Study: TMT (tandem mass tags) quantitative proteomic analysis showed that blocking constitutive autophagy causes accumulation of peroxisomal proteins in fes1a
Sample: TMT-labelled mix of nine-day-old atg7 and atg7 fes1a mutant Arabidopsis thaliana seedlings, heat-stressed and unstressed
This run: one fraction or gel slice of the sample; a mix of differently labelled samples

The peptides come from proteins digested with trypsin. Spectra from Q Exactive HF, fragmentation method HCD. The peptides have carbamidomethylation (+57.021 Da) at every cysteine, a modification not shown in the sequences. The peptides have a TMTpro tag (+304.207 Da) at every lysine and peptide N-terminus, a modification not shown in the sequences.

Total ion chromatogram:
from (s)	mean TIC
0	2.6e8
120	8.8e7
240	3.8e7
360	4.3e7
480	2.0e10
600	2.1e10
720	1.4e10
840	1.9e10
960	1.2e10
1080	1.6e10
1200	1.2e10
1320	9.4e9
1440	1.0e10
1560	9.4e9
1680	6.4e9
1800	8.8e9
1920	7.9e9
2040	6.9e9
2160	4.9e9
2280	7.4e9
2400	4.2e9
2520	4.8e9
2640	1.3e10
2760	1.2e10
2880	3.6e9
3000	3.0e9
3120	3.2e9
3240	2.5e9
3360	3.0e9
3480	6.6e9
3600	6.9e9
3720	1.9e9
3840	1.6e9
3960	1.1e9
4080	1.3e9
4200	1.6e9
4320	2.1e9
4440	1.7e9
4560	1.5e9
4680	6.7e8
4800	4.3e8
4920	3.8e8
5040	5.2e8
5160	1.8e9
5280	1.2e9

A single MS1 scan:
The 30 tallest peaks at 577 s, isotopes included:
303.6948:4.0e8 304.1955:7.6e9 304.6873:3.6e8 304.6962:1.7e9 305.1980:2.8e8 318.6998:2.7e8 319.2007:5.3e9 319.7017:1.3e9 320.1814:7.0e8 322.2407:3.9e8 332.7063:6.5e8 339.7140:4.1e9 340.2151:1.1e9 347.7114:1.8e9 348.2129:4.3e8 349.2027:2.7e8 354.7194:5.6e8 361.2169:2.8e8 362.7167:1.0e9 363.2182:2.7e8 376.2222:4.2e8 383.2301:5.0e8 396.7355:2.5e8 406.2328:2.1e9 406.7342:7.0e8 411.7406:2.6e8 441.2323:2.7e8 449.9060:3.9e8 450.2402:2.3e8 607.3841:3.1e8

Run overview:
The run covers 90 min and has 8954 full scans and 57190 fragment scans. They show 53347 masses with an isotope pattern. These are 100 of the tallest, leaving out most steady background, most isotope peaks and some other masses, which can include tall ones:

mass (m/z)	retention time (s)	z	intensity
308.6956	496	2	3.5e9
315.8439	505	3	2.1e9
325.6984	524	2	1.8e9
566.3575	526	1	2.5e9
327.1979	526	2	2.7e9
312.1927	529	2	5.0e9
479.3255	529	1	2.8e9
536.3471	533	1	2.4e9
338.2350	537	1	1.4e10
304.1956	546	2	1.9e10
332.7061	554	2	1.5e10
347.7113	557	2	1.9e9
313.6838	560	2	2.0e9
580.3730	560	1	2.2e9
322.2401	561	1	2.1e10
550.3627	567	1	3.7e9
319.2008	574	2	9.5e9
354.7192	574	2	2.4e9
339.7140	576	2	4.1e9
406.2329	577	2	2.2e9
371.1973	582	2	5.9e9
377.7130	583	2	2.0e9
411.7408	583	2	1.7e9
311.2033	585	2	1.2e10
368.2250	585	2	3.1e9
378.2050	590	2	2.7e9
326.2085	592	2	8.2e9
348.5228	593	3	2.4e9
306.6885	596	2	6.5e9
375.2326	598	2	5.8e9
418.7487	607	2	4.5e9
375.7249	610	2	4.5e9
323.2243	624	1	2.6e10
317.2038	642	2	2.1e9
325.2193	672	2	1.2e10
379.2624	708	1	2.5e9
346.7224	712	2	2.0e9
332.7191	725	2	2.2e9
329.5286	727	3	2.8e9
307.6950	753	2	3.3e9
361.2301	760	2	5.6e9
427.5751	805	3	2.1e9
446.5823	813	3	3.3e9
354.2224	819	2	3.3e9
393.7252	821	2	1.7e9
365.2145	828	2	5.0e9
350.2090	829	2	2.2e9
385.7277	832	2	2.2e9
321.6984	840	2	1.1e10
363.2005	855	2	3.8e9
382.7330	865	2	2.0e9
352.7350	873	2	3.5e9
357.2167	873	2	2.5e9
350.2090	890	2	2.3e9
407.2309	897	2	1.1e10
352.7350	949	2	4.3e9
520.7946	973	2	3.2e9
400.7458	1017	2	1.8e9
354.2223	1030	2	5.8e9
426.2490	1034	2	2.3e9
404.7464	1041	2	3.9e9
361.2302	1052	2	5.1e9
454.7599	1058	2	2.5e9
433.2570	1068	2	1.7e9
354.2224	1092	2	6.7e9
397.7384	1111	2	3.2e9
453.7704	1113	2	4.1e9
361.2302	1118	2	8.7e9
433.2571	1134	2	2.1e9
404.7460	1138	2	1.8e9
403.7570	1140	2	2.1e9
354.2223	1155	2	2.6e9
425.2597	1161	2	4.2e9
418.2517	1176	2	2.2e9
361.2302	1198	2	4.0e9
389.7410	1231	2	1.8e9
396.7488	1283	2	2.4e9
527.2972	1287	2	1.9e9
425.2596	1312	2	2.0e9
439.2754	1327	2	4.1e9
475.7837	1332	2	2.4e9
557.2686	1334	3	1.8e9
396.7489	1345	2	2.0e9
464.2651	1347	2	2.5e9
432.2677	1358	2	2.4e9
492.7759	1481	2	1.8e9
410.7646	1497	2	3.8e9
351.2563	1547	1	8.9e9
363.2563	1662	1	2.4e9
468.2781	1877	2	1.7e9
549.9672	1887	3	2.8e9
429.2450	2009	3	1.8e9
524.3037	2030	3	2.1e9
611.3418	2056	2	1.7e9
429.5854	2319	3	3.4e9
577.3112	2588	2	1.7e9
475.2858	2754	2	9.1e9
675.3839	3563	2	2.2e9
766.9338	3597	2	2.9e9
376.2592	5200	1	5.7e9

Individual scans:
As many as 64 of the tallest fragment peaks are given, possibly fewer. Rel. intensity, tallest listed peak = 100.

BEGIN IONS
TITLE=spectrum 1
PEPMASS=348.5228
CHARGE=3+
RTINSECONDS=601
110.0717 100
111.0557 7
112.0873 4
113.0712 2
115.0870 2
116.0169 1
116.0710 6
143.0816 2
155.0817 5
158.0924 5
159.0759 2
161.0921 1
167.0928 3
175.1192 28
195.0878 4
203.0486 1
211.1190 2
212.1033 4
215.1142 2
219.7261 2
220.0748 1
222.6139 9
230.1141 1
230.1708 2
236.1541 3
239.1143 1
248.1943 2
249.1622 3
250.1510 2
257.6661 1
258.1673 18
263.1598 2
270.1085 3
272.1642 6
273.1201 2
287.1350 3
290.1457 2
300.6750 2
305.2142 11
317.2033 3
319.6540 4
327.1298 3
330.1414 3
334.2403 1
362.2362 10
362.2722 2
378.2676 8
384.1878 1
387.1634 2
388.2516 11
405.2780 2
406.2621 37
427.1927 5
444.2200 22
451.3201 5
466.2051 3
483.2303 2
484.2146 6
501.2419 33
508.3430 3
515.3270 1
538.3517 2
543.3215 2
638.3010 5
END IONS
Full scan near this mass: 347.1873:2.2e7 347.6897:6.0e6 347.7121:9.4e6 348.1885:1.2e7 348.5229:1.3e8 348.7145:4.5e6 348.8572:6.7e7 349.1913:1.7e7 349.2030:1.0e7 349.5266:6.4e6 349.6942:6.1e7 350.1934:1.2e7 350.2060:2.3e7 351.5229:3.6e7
Rank 1: THGPGDR
Chance of being right: 98%
Also possible: none in contention
Matched peaks: 110.0717 -> H immonium, 112.0873 -> R-17 immonium, 155.0817 -> internal GP, 158.0924 -> y1-17, 167.0928 -> internal HG-28, 175.1192 -> y1, 195.0878 -> internal HG, 212.1033 -> internal GPG, 222.6139 -> y4^2, 263.1598 -> b2-18^2, 270.1085 -> internal PGD, 272.1642 -> b2^2, 273.1201 -> y2-17, 290.1457 -> y2, 300.6750 -> b3^2, 305.2142 -> whole tag, 319.6540 -> y6^2, 327.1298 -> internal GPGD, 330.1414 -> y3-17, 378.2676 -> a1, 406.2621 -> b1, 427.1927 -> y4-17, 444.2200 -> y4, 483.2303 -> y5-18, 484.2146 -> y5-17, 501.2419 -> y5, 515.3270 -> a2, 543.3215 -> b2, 638.3010 -> y6

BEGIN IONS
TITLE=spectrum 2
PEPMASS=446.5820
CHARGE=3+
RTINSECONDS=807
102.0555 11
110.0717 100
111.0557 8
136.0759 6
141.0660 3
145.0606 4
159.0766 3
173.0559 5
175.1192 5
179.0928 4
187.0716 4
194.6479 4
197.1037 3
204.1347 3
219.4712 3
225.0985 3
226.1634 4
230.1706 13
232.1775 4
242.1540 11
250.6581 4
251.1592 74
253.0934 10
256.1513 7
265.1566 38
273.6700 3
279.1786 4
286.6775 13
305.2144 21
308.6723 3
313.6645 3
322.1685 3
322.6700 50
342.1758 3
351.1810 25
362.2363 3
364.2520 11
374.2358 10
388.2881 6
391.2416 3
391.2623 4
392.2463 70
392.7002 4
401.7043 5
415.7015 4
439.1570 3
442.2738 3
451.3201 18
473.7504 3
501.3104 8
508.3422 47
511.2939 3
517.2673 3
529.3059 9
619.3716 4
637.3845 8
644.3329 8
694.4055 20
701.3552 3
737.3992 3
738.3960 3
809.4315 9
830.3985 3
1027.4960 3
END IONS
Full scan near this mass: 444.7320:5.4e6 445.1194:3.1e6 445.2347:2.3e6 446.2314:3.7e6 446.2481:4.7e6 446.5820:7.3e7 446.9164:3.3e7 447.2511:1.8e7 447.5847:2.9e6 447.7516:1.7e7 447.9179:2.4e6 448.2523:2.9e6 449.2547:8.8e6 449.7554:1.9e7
Rank 1: SHDGEGK
Chance of being right: 99%
Also possible: none in contention
Matched peaks: 102.0555 -> E immonium, 110.0717 -> H immonium, 145.0606 -> internal DG-28, 159.0766 -> internal GE-28, 173.0559 -> internal DG, 187.0716 -> internal GE, 225.0985 -> internal HD-28, 226.1634 -> y1^2, 253.0934 -> internal HD, 256.1513 -> b2-18^2, 265.1566 -> b2^2, 305.2144 -> whole tag, 313.6645 -> b3-18^2, 322.6700 -> b3^2, 342.1758 -> b4-18^2, 351.1810 -> b4^2, 364.2520 -> a1, 392.2463 -> b1, 415.7015 -> b5^2, 439.1570 -> internal HDGE, 451.3201 -> y1, 473.7504 -> y6^2, 501.3104 -> a2, 508.3422 -> y2, 511.2939 -> b2-18, 529.3059 -> b2, 619.3716 -> y3-18, 637.3845 -> y3, 644.3329 -> b3, 694.4055 -> y4, 701.3552 -> b4, 809.4315 -> y5, 830.3985 -> b5

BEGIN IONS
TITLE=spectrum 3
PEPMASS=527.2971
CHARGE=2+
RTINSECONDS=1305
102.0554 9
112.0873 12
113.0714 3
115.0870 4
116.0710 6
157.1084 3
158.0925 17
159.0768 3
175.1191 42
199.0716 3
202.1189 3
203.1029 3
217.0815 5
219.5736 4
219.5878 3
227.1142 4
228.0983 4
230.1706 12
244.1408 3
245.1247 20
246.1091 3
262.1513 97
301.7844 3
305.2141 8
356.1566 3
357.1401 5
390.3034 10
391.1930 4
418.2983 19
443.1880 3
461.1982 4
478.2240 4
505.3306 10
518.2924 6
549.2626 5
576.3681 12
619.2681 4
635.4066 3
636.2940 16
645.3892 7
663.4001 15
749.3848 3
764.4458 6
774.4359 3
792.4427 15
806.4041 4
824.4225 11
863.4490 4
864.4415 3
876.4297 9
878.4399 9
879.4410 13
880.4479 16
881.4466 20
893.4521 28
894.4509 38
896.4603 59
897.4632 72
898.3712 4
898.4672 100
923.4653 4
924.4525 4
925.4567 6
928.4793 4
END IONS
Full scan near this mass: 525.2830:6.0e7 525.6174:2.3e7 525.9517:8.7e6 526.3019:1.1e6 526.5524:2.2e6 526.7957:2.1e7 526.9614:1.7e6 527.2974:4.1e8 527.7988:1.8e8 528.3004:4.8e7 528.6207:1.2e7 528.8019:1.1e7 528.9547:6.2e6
Rank 1: ISASESR
Chance of being right: 99%
Also possible: none in contention
Matched peaks: 102.0554 -> E immonium, 112.0873 -> R-17 immonium, 157.1084 -> y1-18, 158.0925 -> y1-17, 175.1191 -> y1, 228.0983 -> internal SAS-18, 244.1408 -> y2-18, 245.1247 -> y2-17, 246.1091 -> internal SAS, 262.1513 -> y2, 305.2141 -> whole tag, 390.3034 -> a1, 391.1930 -> y3, 418.2983 -> b1, 461.1982 -> y4-17, 478.2240 -> y4, 505.3306 -> b2, 518.2924 -> prec-18^2, 549.2626 -> y5, 576.3681 -> b3, 619.2681 -> y6-17, 635.4066 -> a4, 636.2940 -> y6, 645.3892 -> b4-18, 663.4001 -> b4, 764.4458 -> a5, 774.4359 -> b5-18, 792.4427 -> b5

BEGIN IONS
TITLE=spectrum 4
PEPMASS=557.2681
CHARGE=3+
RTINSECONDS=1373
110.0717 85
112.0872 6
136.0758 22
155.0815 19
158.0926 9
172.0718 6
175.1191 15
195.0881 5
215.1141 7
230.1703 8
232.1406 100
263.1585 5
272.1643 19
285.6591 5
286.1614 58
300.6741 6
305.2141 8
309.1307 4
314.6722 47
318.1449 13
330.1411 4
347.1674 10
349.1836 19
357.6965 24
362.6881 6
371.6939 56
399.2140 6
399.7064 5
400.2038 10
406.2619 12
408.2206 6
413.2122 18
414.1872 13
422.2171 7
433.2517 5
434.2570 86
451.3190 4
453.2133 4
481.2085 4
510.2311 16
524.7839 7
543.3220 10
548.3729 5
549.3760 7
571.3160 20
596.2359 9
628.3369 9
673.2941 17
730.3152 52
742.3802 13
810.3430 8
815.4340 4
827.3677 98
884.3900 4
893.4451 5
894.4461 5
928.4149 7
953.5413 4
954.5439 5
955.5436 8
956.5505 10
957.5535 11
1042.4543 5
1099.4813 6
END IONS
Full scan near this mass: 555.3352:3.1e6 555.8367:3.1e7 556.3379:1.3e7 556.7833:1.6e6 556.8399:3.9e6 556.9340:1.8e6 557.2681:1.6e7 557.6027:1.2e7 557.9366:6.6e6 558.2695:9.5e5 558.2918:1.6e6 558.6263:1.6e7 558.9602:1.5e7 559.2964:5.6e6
Rank 1: EHGNTPGYYDGR
Chance of being right: 99%
Also possible: none in contention
Matched peaks: 110.0717 -> H immonium, 112.0872 -> R-17 immonium, 136.0758 -> Y immonium, 155.0815 -> internal PG, 158.0926 -> y1-17, 172.0718 -> internal GN, 175.1191 -> y1, 195.0881 -> internal HG, 215.1141 -> y2-17, 232.1406 -> y2, 286.1614 -> b2^2, 305.2141 -> whole tag, 309.1307 -> internal HGN, 314.6722 -> b3^2, 318.1449 -> internal PGY, 330.1411 -> y3-17, 347.1674 -> y3, 362.6881 -> b4-18^2, 371.6939 -> b4^2, 406.2619 -> a1, 413.2122 -> b5-18^2, 414.1872 -> y7^2, 422.2171 -> b5^2, 434.2570 -> b1, 481.2085 -> internal PGYY, 510.2311 -> y4, 543.3220 -> a2, 571.3160 -> b2, 596.2359 -> internal PGYYD, 628.3369 -> b3, 673.2941 -> y5, 730.3152 -> y6, 742.3802 -> b4, 810.3430 -> y7-17, 827.3677 -> y7, 928.4149 -> y8, 1042.4543 -> y9, 1099.4813 -> y10

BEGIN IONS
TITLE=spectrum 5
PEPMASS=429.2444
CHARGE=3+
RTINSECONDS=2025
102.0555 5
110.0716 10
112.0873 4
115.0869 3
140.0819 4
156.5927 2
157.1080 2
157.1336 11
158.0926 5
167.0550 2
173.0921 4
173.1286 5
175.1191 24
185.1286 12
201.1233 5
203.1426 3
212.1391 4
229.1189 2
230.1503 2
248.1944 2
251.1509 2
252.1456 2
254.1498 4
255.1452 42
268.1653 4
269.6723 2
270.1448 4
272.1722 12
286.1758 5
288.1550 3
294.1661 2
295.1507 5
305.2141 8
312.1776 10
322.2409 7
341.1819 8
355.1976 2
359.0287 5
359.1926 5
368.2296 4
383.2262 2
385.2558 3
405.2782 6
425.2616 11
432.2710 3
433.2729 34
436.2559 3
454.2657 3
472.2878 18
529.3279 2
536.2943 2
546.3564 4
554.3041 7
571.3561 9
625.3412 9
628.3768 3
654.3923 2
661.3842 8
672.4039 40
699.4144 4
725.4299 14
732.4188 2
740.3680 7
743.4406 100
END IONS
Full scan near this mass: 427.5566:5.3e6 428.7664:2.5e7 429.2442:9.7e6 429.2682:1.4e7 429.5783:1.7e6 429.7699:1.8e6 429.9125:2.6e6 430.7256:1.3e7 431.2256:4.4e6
Rank 1: QLDAEIHR
Chance of being right: 99%
Also possible: none in contention
Matched peaks: 102.0555 -> E immonium, 110.0716 -> H immonium, 112.0873 -> R-17 immonium, 156.5927 -> y2^2, 157.1080 -> y1-18, 158.0926 -> y1-17, 175.1191 -> y1, 294.1661 -> y2-18, 295.1507 -> y2-17, 305.2141 -> whole tag, 312.1776 -> y2, 405.2782 -> a1, 425.2616 -> y3, 433.2729 -> b1, 529.3279 -> b2-17, 536.2943 -> y4-18, 546.3564 -> b2, 554.3041 -> y4, 625.3412 -> y5, 661.3842 -> b3, 732.4188 -> b4, 740.3680 -> y6

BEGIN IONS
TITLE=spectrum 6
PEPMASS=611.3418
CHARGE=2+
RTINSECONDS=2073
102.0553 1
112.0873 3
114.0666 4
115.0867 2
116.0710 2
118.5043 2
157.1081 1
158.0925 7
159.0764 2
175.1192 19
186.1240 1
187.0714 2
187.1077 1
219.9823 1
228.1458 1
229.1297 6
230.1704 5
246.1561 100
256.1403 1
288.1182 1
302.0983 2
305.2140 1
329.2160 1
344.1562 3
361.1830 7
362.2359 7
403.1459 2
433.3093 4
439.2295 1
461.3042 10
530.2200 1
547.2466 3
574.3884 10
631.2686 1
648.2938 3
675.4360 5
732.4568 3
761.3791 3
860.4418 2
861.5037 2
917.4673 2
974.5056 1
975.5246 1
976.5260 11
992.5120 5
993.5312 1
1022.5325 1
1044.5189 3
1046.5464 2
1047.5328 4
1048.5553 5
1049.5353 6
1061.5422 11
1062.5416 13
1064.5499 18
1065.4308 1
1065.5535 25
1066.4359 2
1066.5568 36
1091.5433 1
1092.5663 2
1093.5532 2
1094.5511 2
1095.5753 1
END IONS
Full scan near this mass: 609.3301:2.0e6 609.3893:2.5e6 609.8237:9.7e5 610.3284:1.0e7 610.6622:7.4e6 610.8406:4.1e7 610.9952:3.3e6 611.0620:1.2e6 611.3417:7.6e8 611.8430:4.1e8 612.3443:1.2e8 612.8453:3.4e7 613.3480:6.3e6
Rank 1: GVLTGEDAR
Chance of being right: 99%
Also possible: none in contention
Matched peaks: 102.0553 -> E immonium, 112.0873 -> R-17 immonium, 157.1081 -> y1-18, 158.0925 -> y1-17, 159.0764 -> internal TG, 175.1192 -> y1, 187.0714 -> internal GE, 228.1458 -> y2-18, 229.1297 -> y2-17, 246.1561 -> y2, 288.1182 -> internal TGE, 302.0983 -> internal GED, 305.2140 -> whole tag, 344.1562 -> y3-17, 361.1830 -> y3, 362.2359 -> b1, 403.1459 -> internal TGED, 433.3093 -> a2, 461.3042 -> b2, 530.2200 -> y5-17, 547.2466 -> y5, 574.3884 -> b3, 631.2686 -> y6-17, 648.2938 -> y6, 675.4360 -> b4, 732.4568 -> b5, 761.3791 -> y7, 860.4418 -> y8, 861.5037 -> b6, 976.5260 -> b7

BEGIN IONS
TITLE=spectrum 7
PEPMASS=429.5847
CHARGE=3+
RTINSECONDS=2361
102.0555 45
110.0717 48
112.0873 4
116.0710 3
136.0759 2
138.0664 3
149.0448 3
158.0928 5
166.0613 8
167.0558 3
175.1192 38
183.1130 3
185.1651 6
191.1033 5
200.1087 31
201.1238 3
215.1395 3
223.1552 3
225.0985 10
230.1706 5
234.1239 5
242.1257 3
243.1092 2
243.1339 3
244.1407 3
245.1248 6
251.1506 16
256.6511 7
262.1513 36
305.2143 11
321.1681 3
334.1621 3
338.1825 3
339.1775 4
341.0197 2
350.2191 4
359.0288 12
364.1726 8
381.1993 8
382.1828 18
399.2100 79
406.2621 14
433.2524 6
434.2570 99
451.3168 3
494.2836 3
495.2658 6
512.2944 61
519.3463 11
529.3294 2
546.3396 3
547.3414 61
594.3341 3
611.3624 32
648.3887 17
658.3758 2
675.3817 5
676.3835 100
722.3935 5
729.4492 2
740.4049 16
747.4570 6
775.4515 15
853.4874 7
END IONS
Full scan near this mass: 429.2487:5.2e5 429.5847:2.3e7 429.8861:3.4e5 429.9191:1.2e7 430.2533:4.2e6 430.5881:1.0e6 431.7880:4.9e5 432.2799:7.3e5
Rank 1: ELEVIHSR
Chance of being right: 99%
Also possible: none in contention
Matched peaks: 102.0555 -> E immonium, 110.0717 -> H immonium, 112.0873 -> R-17 immonium, 158.0928 -> y1-17, 175.1192 -> y1, 191.1033 -> y3-18^2, 200.1087 -> y3^2, 215.1395 -> internal LE-28, 223.1552 -> internal IH-28, 225.0985 -> internal HS, 243.1339 -> internal LE, 244.1407 -> y2-18, 245.1248 -> y2-17, 251.1506 -> internal IH, 256.6511 -> y4^2, 262.1513 -> y2, 305.2143 -> whole tag, 338.1825 -> internal IHS, 350.2191 -> internal VIH, 381.1993 -> y3-18, 382.1828 -> y3-17, 399.2100 -> y3, 406.2621 -> a1, 434.2570 -> b1, 494.2836 -> y4-18, 495.2658 -> y4-17, 512.2944 -> y4, 519.3463 -> a2, 529.3294 -> b2-18, 547.3414 -> b2, 594.3341 -> y5-17, 611.3624 -> y5, 648.3887 -> a3, 658.3758 -> b3-18, 676.3835 -> b3, 722.3935 -> y6-18, 740.4049 -> y6, 747.4570 -> a4, 775.4515 -> b4, 853.4874 -> y7

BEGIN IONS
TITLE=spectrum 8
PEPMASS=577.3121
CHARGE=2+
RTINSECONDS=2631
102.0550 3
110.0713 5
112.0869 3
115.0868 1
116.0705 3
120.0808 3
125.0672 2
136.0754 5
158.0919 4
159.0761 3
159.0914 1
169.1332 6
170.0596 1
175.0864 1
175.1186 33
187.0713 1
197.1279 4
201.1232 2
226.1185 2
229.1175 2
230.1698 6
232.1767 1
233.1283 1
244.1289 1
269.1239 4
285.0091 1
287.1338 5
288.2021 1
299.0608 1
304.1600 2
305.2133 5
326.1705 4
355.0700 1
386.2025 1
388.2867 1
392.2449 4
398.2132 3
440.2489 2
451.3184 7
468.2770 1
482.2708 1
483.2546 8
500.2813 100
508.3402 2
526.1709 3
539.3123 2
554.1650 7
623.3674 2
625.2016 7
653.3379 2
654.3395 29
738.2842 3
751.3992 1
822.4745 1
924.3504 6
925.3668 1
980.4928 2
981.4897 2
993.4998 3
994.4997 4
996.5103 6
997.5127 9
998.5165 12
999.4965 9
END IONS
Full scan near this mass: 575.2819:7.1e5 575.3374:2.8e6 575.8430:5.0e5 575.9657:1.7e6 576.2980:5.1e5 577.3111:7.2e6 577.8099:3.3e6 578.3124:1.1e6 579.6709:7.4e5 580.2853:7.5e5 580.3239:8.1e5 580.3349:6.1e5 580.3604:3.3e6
Rank 1: SFDPVER
Chance of being right: 99%
Also possible: none in contention
Matched peaks: 102.0550 -> E immonium, 112.0869 -> R-17 immonium, 120.0808 -> F immonium, 158.0919 -> y1-17, 169.1332 -> internal PV-28, 175.1186 -> y1, 197.1279 -> internal PV, 201.1232 -> internal VE-28, 229.1175 -> internal VE, 287.1338 -> y2-17, 304.1600 -> y2, 305.2133 -> whole tag, 326.1705 -> internal PVE, 386.2025 -> y3-17, 392.2449 -> b1, 482.2708 -> y4-18, 483.2546 -> y4-17, 500.2813 -> y4, 539.3123 -> b2, 654.3395 -> b3, 751.3992 -> b4

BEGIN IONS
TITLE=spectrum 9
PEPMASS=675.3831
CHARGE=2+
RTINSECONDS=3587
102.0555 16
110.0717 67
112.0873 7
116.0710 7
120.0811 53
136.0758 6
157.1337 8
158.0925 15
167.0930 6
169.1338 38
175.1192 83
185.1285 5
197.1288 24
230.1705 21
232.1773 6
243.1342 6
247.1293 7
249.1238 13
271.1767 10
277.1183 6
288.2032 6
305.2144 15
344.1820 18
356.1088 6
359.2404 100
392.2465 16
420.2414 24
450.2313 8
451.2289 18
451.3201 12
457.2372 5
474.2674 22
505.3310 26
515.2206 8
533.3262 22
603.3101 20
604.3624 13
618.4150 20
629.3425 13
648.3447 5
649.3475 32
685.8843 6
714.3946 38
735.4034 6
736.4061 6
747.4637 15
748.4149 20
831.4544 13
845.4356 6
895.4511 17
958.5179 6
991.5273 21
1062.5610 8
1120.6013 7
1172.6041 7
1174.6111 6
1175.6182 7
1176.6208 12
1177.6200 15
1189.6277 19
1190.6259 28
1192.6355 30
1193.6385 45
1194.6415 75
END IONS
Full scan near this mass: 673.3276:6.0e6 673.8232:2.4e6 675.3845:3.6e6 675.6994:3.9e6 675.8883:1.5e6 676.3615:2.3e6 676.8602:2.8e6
Rank 1: SLLEEDAIR
Chance of being right: 99%
Also possible: none in contention
Matched peaks: 102.0555 -> E immonium, 112.0873 -> R-17 immonium, 158.0925 -> y1-17, 175.1192 -> y1, 271.1767 -> y2-17, 288.2032 -> y2, 305.2144 -> whole tag, 359.2404 -> y3, 392.2465 -> b1, 457.2372 -> y4-17, 474.2674 -> y4, 505.3310 -> b2, 603.3101 -> y5, 618.4150 -> b3, 747.4637 -> b4, 845.4356 -> y7, 958.5179 -> y8, 991.5273 -> b6, 1062.5610 -> b7

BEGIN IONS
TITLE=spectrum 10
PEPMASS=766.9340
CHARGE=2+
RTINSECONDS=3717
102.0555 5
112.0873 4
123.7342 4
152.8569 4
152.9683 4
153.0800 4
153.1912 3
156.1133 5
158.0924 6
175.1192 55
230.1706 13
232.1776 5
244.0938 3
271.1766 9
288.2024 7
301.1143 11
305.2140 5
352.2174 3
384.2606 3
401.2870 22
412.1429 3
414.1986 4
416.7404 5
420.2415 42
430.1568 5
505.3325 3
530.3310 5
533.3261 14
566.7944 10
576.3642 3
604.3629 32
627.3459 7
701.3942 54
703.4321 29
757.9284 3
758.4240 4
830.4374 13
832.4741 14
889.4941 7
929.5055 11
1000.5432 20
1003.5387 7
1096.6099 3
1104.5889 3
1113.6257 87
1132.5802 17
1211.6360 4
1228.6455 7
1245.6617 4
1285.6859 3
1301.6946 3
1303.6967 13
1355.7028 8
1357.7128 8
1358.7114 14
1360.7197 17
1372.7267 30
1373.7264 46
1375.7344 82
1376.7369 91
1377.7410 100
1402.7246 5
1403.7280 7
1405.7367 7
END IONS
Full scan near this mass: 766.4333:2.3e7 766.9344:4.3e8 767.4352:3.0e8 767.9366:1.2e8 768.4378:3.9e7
Rank 1: DLAVEGNEIIR
Chance of being right: 99%
Also possible: none in contention
Matched peaks: 102.0555 -> E immonium, 112.0873 -> R-17 immonium, 158.0924 -> y1-17, 175.1192 -> y1, 244.0938 -> internal NE, 271.1766 -> y2-17, 288.2024 -> y2, 301.1143 -> internal EGN, 305.2140 -> whole tag, 384.2606 -> y3-17, 401.2870 -> y3, 414.1986 -> internal GNEI, 420.2415 -> b1, 430.1568 -> internal EGNE, 505.3325 -> a2, 530.3310 -> y4, 533.3261 -> b2, 576.3642 -> a3, 604.3629 -> b3, 627.3459 -> y5-17, 701.3942 -> y6, 703.4321 -> b4, 757.9284 -> prec-18^2, 758.4240 -> prec-17^2, 830.4374 -> y7, 832.4741 -> b5, 889.4941 -> b6, 929.5055 -> y8, 1000.5432 -> y9, 1003.5387 -> b7, 1096.6099 -> y10-17, 1104.5889 -> a8, 1113.6257 -> y10, 1132.5802 -> b8, 1228.6455 -> b9-17, 1245.6617 -> b9

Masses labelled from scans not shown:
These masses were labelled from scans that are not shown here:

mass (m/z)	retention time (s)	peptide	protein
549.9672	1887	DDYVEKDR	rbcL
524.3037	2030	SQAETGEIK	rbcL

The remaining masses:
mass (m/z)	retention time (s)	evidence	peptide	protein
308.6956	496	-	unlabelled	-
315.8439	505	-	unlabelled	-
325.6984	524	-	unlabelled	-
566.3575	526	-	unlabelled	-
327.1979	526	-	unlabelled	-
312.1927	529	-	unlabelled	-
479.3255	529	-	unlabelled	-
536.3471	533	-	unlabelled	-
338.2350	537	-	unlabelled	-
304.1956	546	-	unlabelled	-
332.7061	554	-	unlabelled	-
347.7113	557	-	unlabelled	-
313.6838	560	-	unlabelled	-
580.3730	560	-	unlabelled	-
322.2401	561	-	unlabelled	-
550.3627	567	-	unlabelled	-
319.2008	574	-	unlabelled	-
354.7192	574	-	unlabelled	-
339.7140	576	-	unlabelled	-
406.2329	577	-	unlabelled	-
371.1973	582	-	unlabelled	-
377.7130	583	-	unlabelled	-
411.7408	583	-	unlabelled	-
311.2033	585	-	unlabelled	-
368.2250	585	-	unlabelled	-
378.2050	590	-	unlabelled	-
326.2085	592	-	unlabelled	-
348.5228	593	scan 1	THGPGDR	petC
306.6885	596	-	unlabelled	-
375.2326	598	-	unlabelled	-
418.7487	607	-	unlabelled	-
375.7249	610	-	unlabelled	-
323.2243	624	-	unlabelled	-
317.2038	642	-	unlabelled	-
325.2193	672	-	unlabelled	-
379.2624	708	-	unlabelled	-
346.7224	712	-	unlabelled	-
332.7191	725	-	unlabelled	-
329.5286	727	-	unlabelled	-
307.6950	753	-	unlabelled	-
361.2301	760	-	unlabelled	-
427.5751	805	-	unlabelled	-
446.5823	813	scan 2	SHDGEGK	HIRD11
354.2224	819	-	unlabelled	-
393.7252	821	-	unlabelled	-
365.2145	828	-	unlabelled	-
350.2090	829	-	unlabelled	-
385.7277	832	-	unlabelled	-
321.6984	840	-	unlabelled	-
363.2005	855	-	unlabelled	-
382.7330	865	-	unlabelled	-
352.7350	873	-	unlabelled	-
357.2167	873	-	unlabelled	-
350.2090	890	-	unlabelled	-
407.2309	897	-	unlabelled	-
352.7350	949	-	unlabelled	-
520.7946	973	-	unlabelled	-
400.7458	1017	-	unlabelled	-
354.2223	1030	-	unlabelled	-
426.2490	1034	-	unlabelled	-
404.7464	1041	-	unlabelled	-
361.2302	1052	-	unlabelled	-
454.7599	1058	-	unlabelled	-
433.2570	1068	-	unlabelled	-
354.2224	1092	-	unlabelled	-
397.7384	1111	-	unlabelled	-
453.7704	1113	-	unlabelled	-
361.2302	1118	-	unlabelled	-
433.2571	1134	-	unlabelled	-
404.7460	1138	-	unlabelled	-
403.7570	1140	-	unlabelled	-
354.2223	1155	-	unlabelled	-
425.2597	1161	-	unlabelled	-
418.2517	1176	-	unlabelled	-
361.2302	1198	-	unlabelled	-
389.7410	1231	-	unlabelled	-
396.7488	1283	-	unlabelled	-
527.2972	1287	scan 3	ISASESR	atpA
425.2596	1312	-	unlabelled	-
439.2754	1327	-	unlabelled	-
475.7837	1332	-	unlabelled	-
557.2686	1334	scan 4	EHGNTPGYYDGR	RBCS-2B (or a close relative)
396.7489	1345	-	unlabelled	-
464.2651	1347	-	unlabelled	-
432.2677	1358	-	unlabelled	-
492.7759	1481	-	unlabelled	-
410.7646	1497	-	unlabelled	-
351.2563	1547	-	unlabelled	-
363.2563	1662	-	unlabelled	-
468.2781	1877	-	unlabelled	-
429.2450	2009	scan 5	QLDAEIHR	RPL5A (or a close relative)
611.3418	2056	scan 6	GVLTGEDAR	GLO1 (or a close relative)
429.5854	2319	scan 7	ELEVIHSR	LHCB1.1 (or a close relative)
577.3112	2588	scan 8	SFDPVER	BCA2
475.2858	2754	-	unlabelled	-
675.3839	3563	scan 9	SLLEEDAIR	CAT2
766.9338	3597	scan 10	DLAVEGNEIIR	rbcL
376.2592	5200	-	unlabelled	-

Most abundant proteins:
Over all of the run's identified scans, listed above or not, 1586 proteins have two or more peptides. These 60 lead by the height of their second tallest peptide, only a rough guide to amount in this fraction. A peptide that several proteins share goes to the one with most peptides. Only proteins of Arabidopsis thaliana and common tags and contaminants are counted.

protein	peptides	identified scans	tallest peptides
Ribulose bisphosphate carboxylase large chain (rbcL, O03042)	26	165	2.9e9 2.8e9 2.1e9
Glycolate oxidase 1 (GLO1, Q9LRR9)	11	50	1.7e9 1.3e9 3.3e8
Actin-7 (ACT7, P53492)	7	18	9.8e8 9.8e8 9.8e7
Ribulose bisphosphate carboxylase small subunit 2B, chloroplastic (RBCS-2B, P10797) (or a close relative)	7	24	1.8e9 9.1e8 3.7e8
29 kDa ribonucleoprotein, chloroplastic (CP29A, Q43349)	11	24	9.7e8 8.1e8 7.2e8
ATP synthase subunit alpha, mitochondrial (ATPA, P92549)	6	8	9.5e8 6.0e8 8.5e7
Elongation factor 2 (LOS1, Q9ASR1)	12	14	5.2e8 5.1e8 2.0e7
5-methyltetrahydropteroyltriglutamate--homocysteine methyltransferase 1 (MS1, O50008)	12	21	7.1e8 4.7e8 3.2e8
ATP synthase subunit alpha, chloroplastic (atpA, P56757)	7	12	1.9e9 4.6e8 1.7e8
Ribulose bisphosphate carboxylase small subunit 1A, chloroplastic (RBCS-1A, P10795)	7	16	7.3e8 4.4e8 1.6e8
Large ribosomal subunit protein uL3z (ARP1, P17094)	5	11	5.2e8 4.2e8 1.2e8
Photosystem I P700 chlorophyll a apoprotein A1 (psaA, P56766)	5	9	5.9e8 3.9e8 3.3e7
hypothetical protein (AT9943_LOCUS759, A0A5S9TFP6)	6	11	1.4e9 3.8e8 2.2e7
Elongation factor Tu, chloroplastic (TUFA, P17745)	9	31	7.2e8 3.6e8 2.3e8
ATP synthase subunit beta, chloroplastic (atpB, P19366)	12	25	7.7e8 3.6e8 5.7e7
Fructose-bisphosphate aldolase 8, cytosolic (FBA8, Q9LF98)	13	19	1.2e9 3.5e8 5.7e7
Photosystem I reaction center subunit IV A, chloroplastic (PSAE1, Q9S831)	7	14	4.1e8 3.4e8 2.6e8
Serine hydroxymethyltransferase 1, mitochondrial (SHM1, Q9SZJ5)	11	25	3.5e8 3.3e8 1.3e8
Cytosolic isocitrate dehydrogenase [NADP] (CICDH, Q9SRZ6)	6	21	7.2e8 3.2e8 1.0e8
Beta carbonic anhydrase 2, chloroplastic (BCA2, P42737)	5	14	1.7e9 3.2e8 7.5e7
Malate dehydrogenase 2, peroxisomal (PMDH2, Q9ZP05)	5	9	3.7e8 3.2e8 4.3e6
Chaperonin 60 subunit beta 1, chloroplastic (CPN60B1, P21240)	10	25	6.6e8 3.1e8 8.0e7
Catalase-2 (CAT2, P25819)	5	12	2.2e9 3.1e8 2.9e7
Glycine dehydrogenase (decarboxylating) 1, mitochondrial (GLDP1, Q94B78)	9	14	3.4e8 2.9e8 2.0e8
5-methyltetrahydropteroyltriglutamate--homocysteine methyltransferase 2 (MS2, Q9SRV5)	4	5	3.4e8 2.9e8 6.8e6
Large ribosomal subunit protein uL22y (RPL17B, P51413)	4	9	1.0e9 2.8e8 2.3e8
Nucleoside diphosphate kinase 1 (NDK1, P39207)	4	8	3.9e8 2.7e8 7.5e6
Chlorophyll a-b binding protein, chloroplastic (AN1_LOCUS1714, A0A654EA44)	5	14	9.3e8 2.6e8 4.9e7
Small ribosomal subunit protein uS3z (RPS3A, Q9SIP7) (or a close relative)	4	9	8.2e8 2.5e8 5.1e7
Glutamate dehydrogenase 2 (GDH2, Q38946)	6	9	9.6e8 2.4e8 8.4e7
31 kDa ribonucleoprotein, chloroplastic (CP31A, Q04836)	4	9	7.5e8 2.3e8 1.8e8
Fructose-bisphosphate aldolase 2, chloroplastic (FBA2, Q944G9)	10	18	3.7e8 2.1e8 1.5e8
Catalase-3 (CAT3, Q42547)	7	11	2.4e8 1.9e8 1.8e8
Glycine-rich protein 3 short isoform (GRP3S, Q9ZSJ6)	5	9	1.6e9 1.7e8 4.4e7
Succinate--CoA ligase [ADP-forming] subunit beta, mitochondrial (At2g20420, O82662)	4	8	2.1e8 1.7e8 4.2e7
Cysteine proteinase RD21A (RD21A, P43297)	5	7	1.9e8 1.7e8 2.2e6
Small ribosomal subunit protein uS13z/uS13y/uS13x (RPS18A, P34788)	3	5	1.8e8 1.7e8 2.8e6
Chaperone protein ClpC1, chloroplastic (CLPC1, Q9FI56)	14	28	5.0e8 1.6e8 6.6e7
Peptidyl-prolyl cis-trans isomerase CYP20-3, chloroplastic (CYP20-3, P34791)	6	7	1.8e8 1.6e8 1.5e8
Lipoxygenase 2, chloroplastic (LOX2, P38418)	14	20	3.0e8 1.5e8 1.3e7
Clustered mitochondria protein homolog (AT9943_LOCUS13402, A0A7G2EQQ3)	11	16	2.2e8 1.5e8 3.0e7
Dehydrin HIRD11 (HIRD11, Q9SLJ2)	5	9	3.3e9 1.5e8 9.1e6
Malate dehydrogenase 1, mitochondrial (At1g53240, Q9ZP06)	4	9	1.8e8 1.5e8 2.5e7
Large ribosomal subunit protein uL14c (rpl14, P56792)	2	9	1.9e8 1.5e8
Plastid-lipid-associated protein 6, chloroplastic (PAP6, Q9LW57)	2	5	2.4e8 1.5e8
Heat shock 70 kDa protein 1 (HSP70-1, P22953)	13	24	1.5e8 1.4e8 8.8e7
Heat shock 70 kDa protein BIP1 (BIP1, Q9LKR3) (or a close relative)	5	11	1.6e8 1.4e8 1.3e8
AT4G23670 protein (At4g23670, Q9SUR0)	7	9	2.0e8 1.4e8 9.1e7
Phosphoenolpyruvate carboxylase 2 (PPC2, Q5GM68)	13	24	1.9e8 1.3e8 8.0e7
Chaperonin 60 subunit alpha 1, chloroplastic (CPN60A1, P21238)	8	16	5.8e8 1.3e8 4.6e7
ATP synthase subunit b, chloroplastic (atpF, P56759)	4	10	3.6e8 1.3e8 8.4e7
Large ribosomal subunit protein uL2z (RPL8A, P46286)	6	8	1.4e8 1.3e8 3.7e7
V-type proton ATPase subunit B3 (VHA-B3, Q8W4E2) (or a close relative)	5	7	4.2e8 1.3e8 4.1e7
Adenosine kinase 1 (ADK1, Q9SF85)	5	6	1.7e8 1.3e8 1.6e7
hypothetical protein (AT9943_LOCUS14412, A0A7G2EYW1)	4	5	1.7e8 1.3e8 1.1e7
Oxygen-evolving enhancer protein 1-2, chloroplastic (PSBO2, Q9S841)	12	15	1.5e8 1.2e8 4.1e7
Pyridoxal 5'-phosphate synthase subunit PDX1.1 (PDX11, O80448)	8	13	1.9e8 1.2e8 4.5e7
Chlorophyll a-b binding protein CP29.1, chloroplastic (LHCB4.1, Q07473)	5	13	8.0e8 1.2e8 1.1e8
D-3-phosphoglycerate dehydrogenase 1, chloroplastic (PGDH1, O49485)	7	11	1.7e8 1.2e8 6.7e7
Peroxidase 32 (PER32, Q9LHB9)	6	11	6.4e8 1.2e8 9.5e7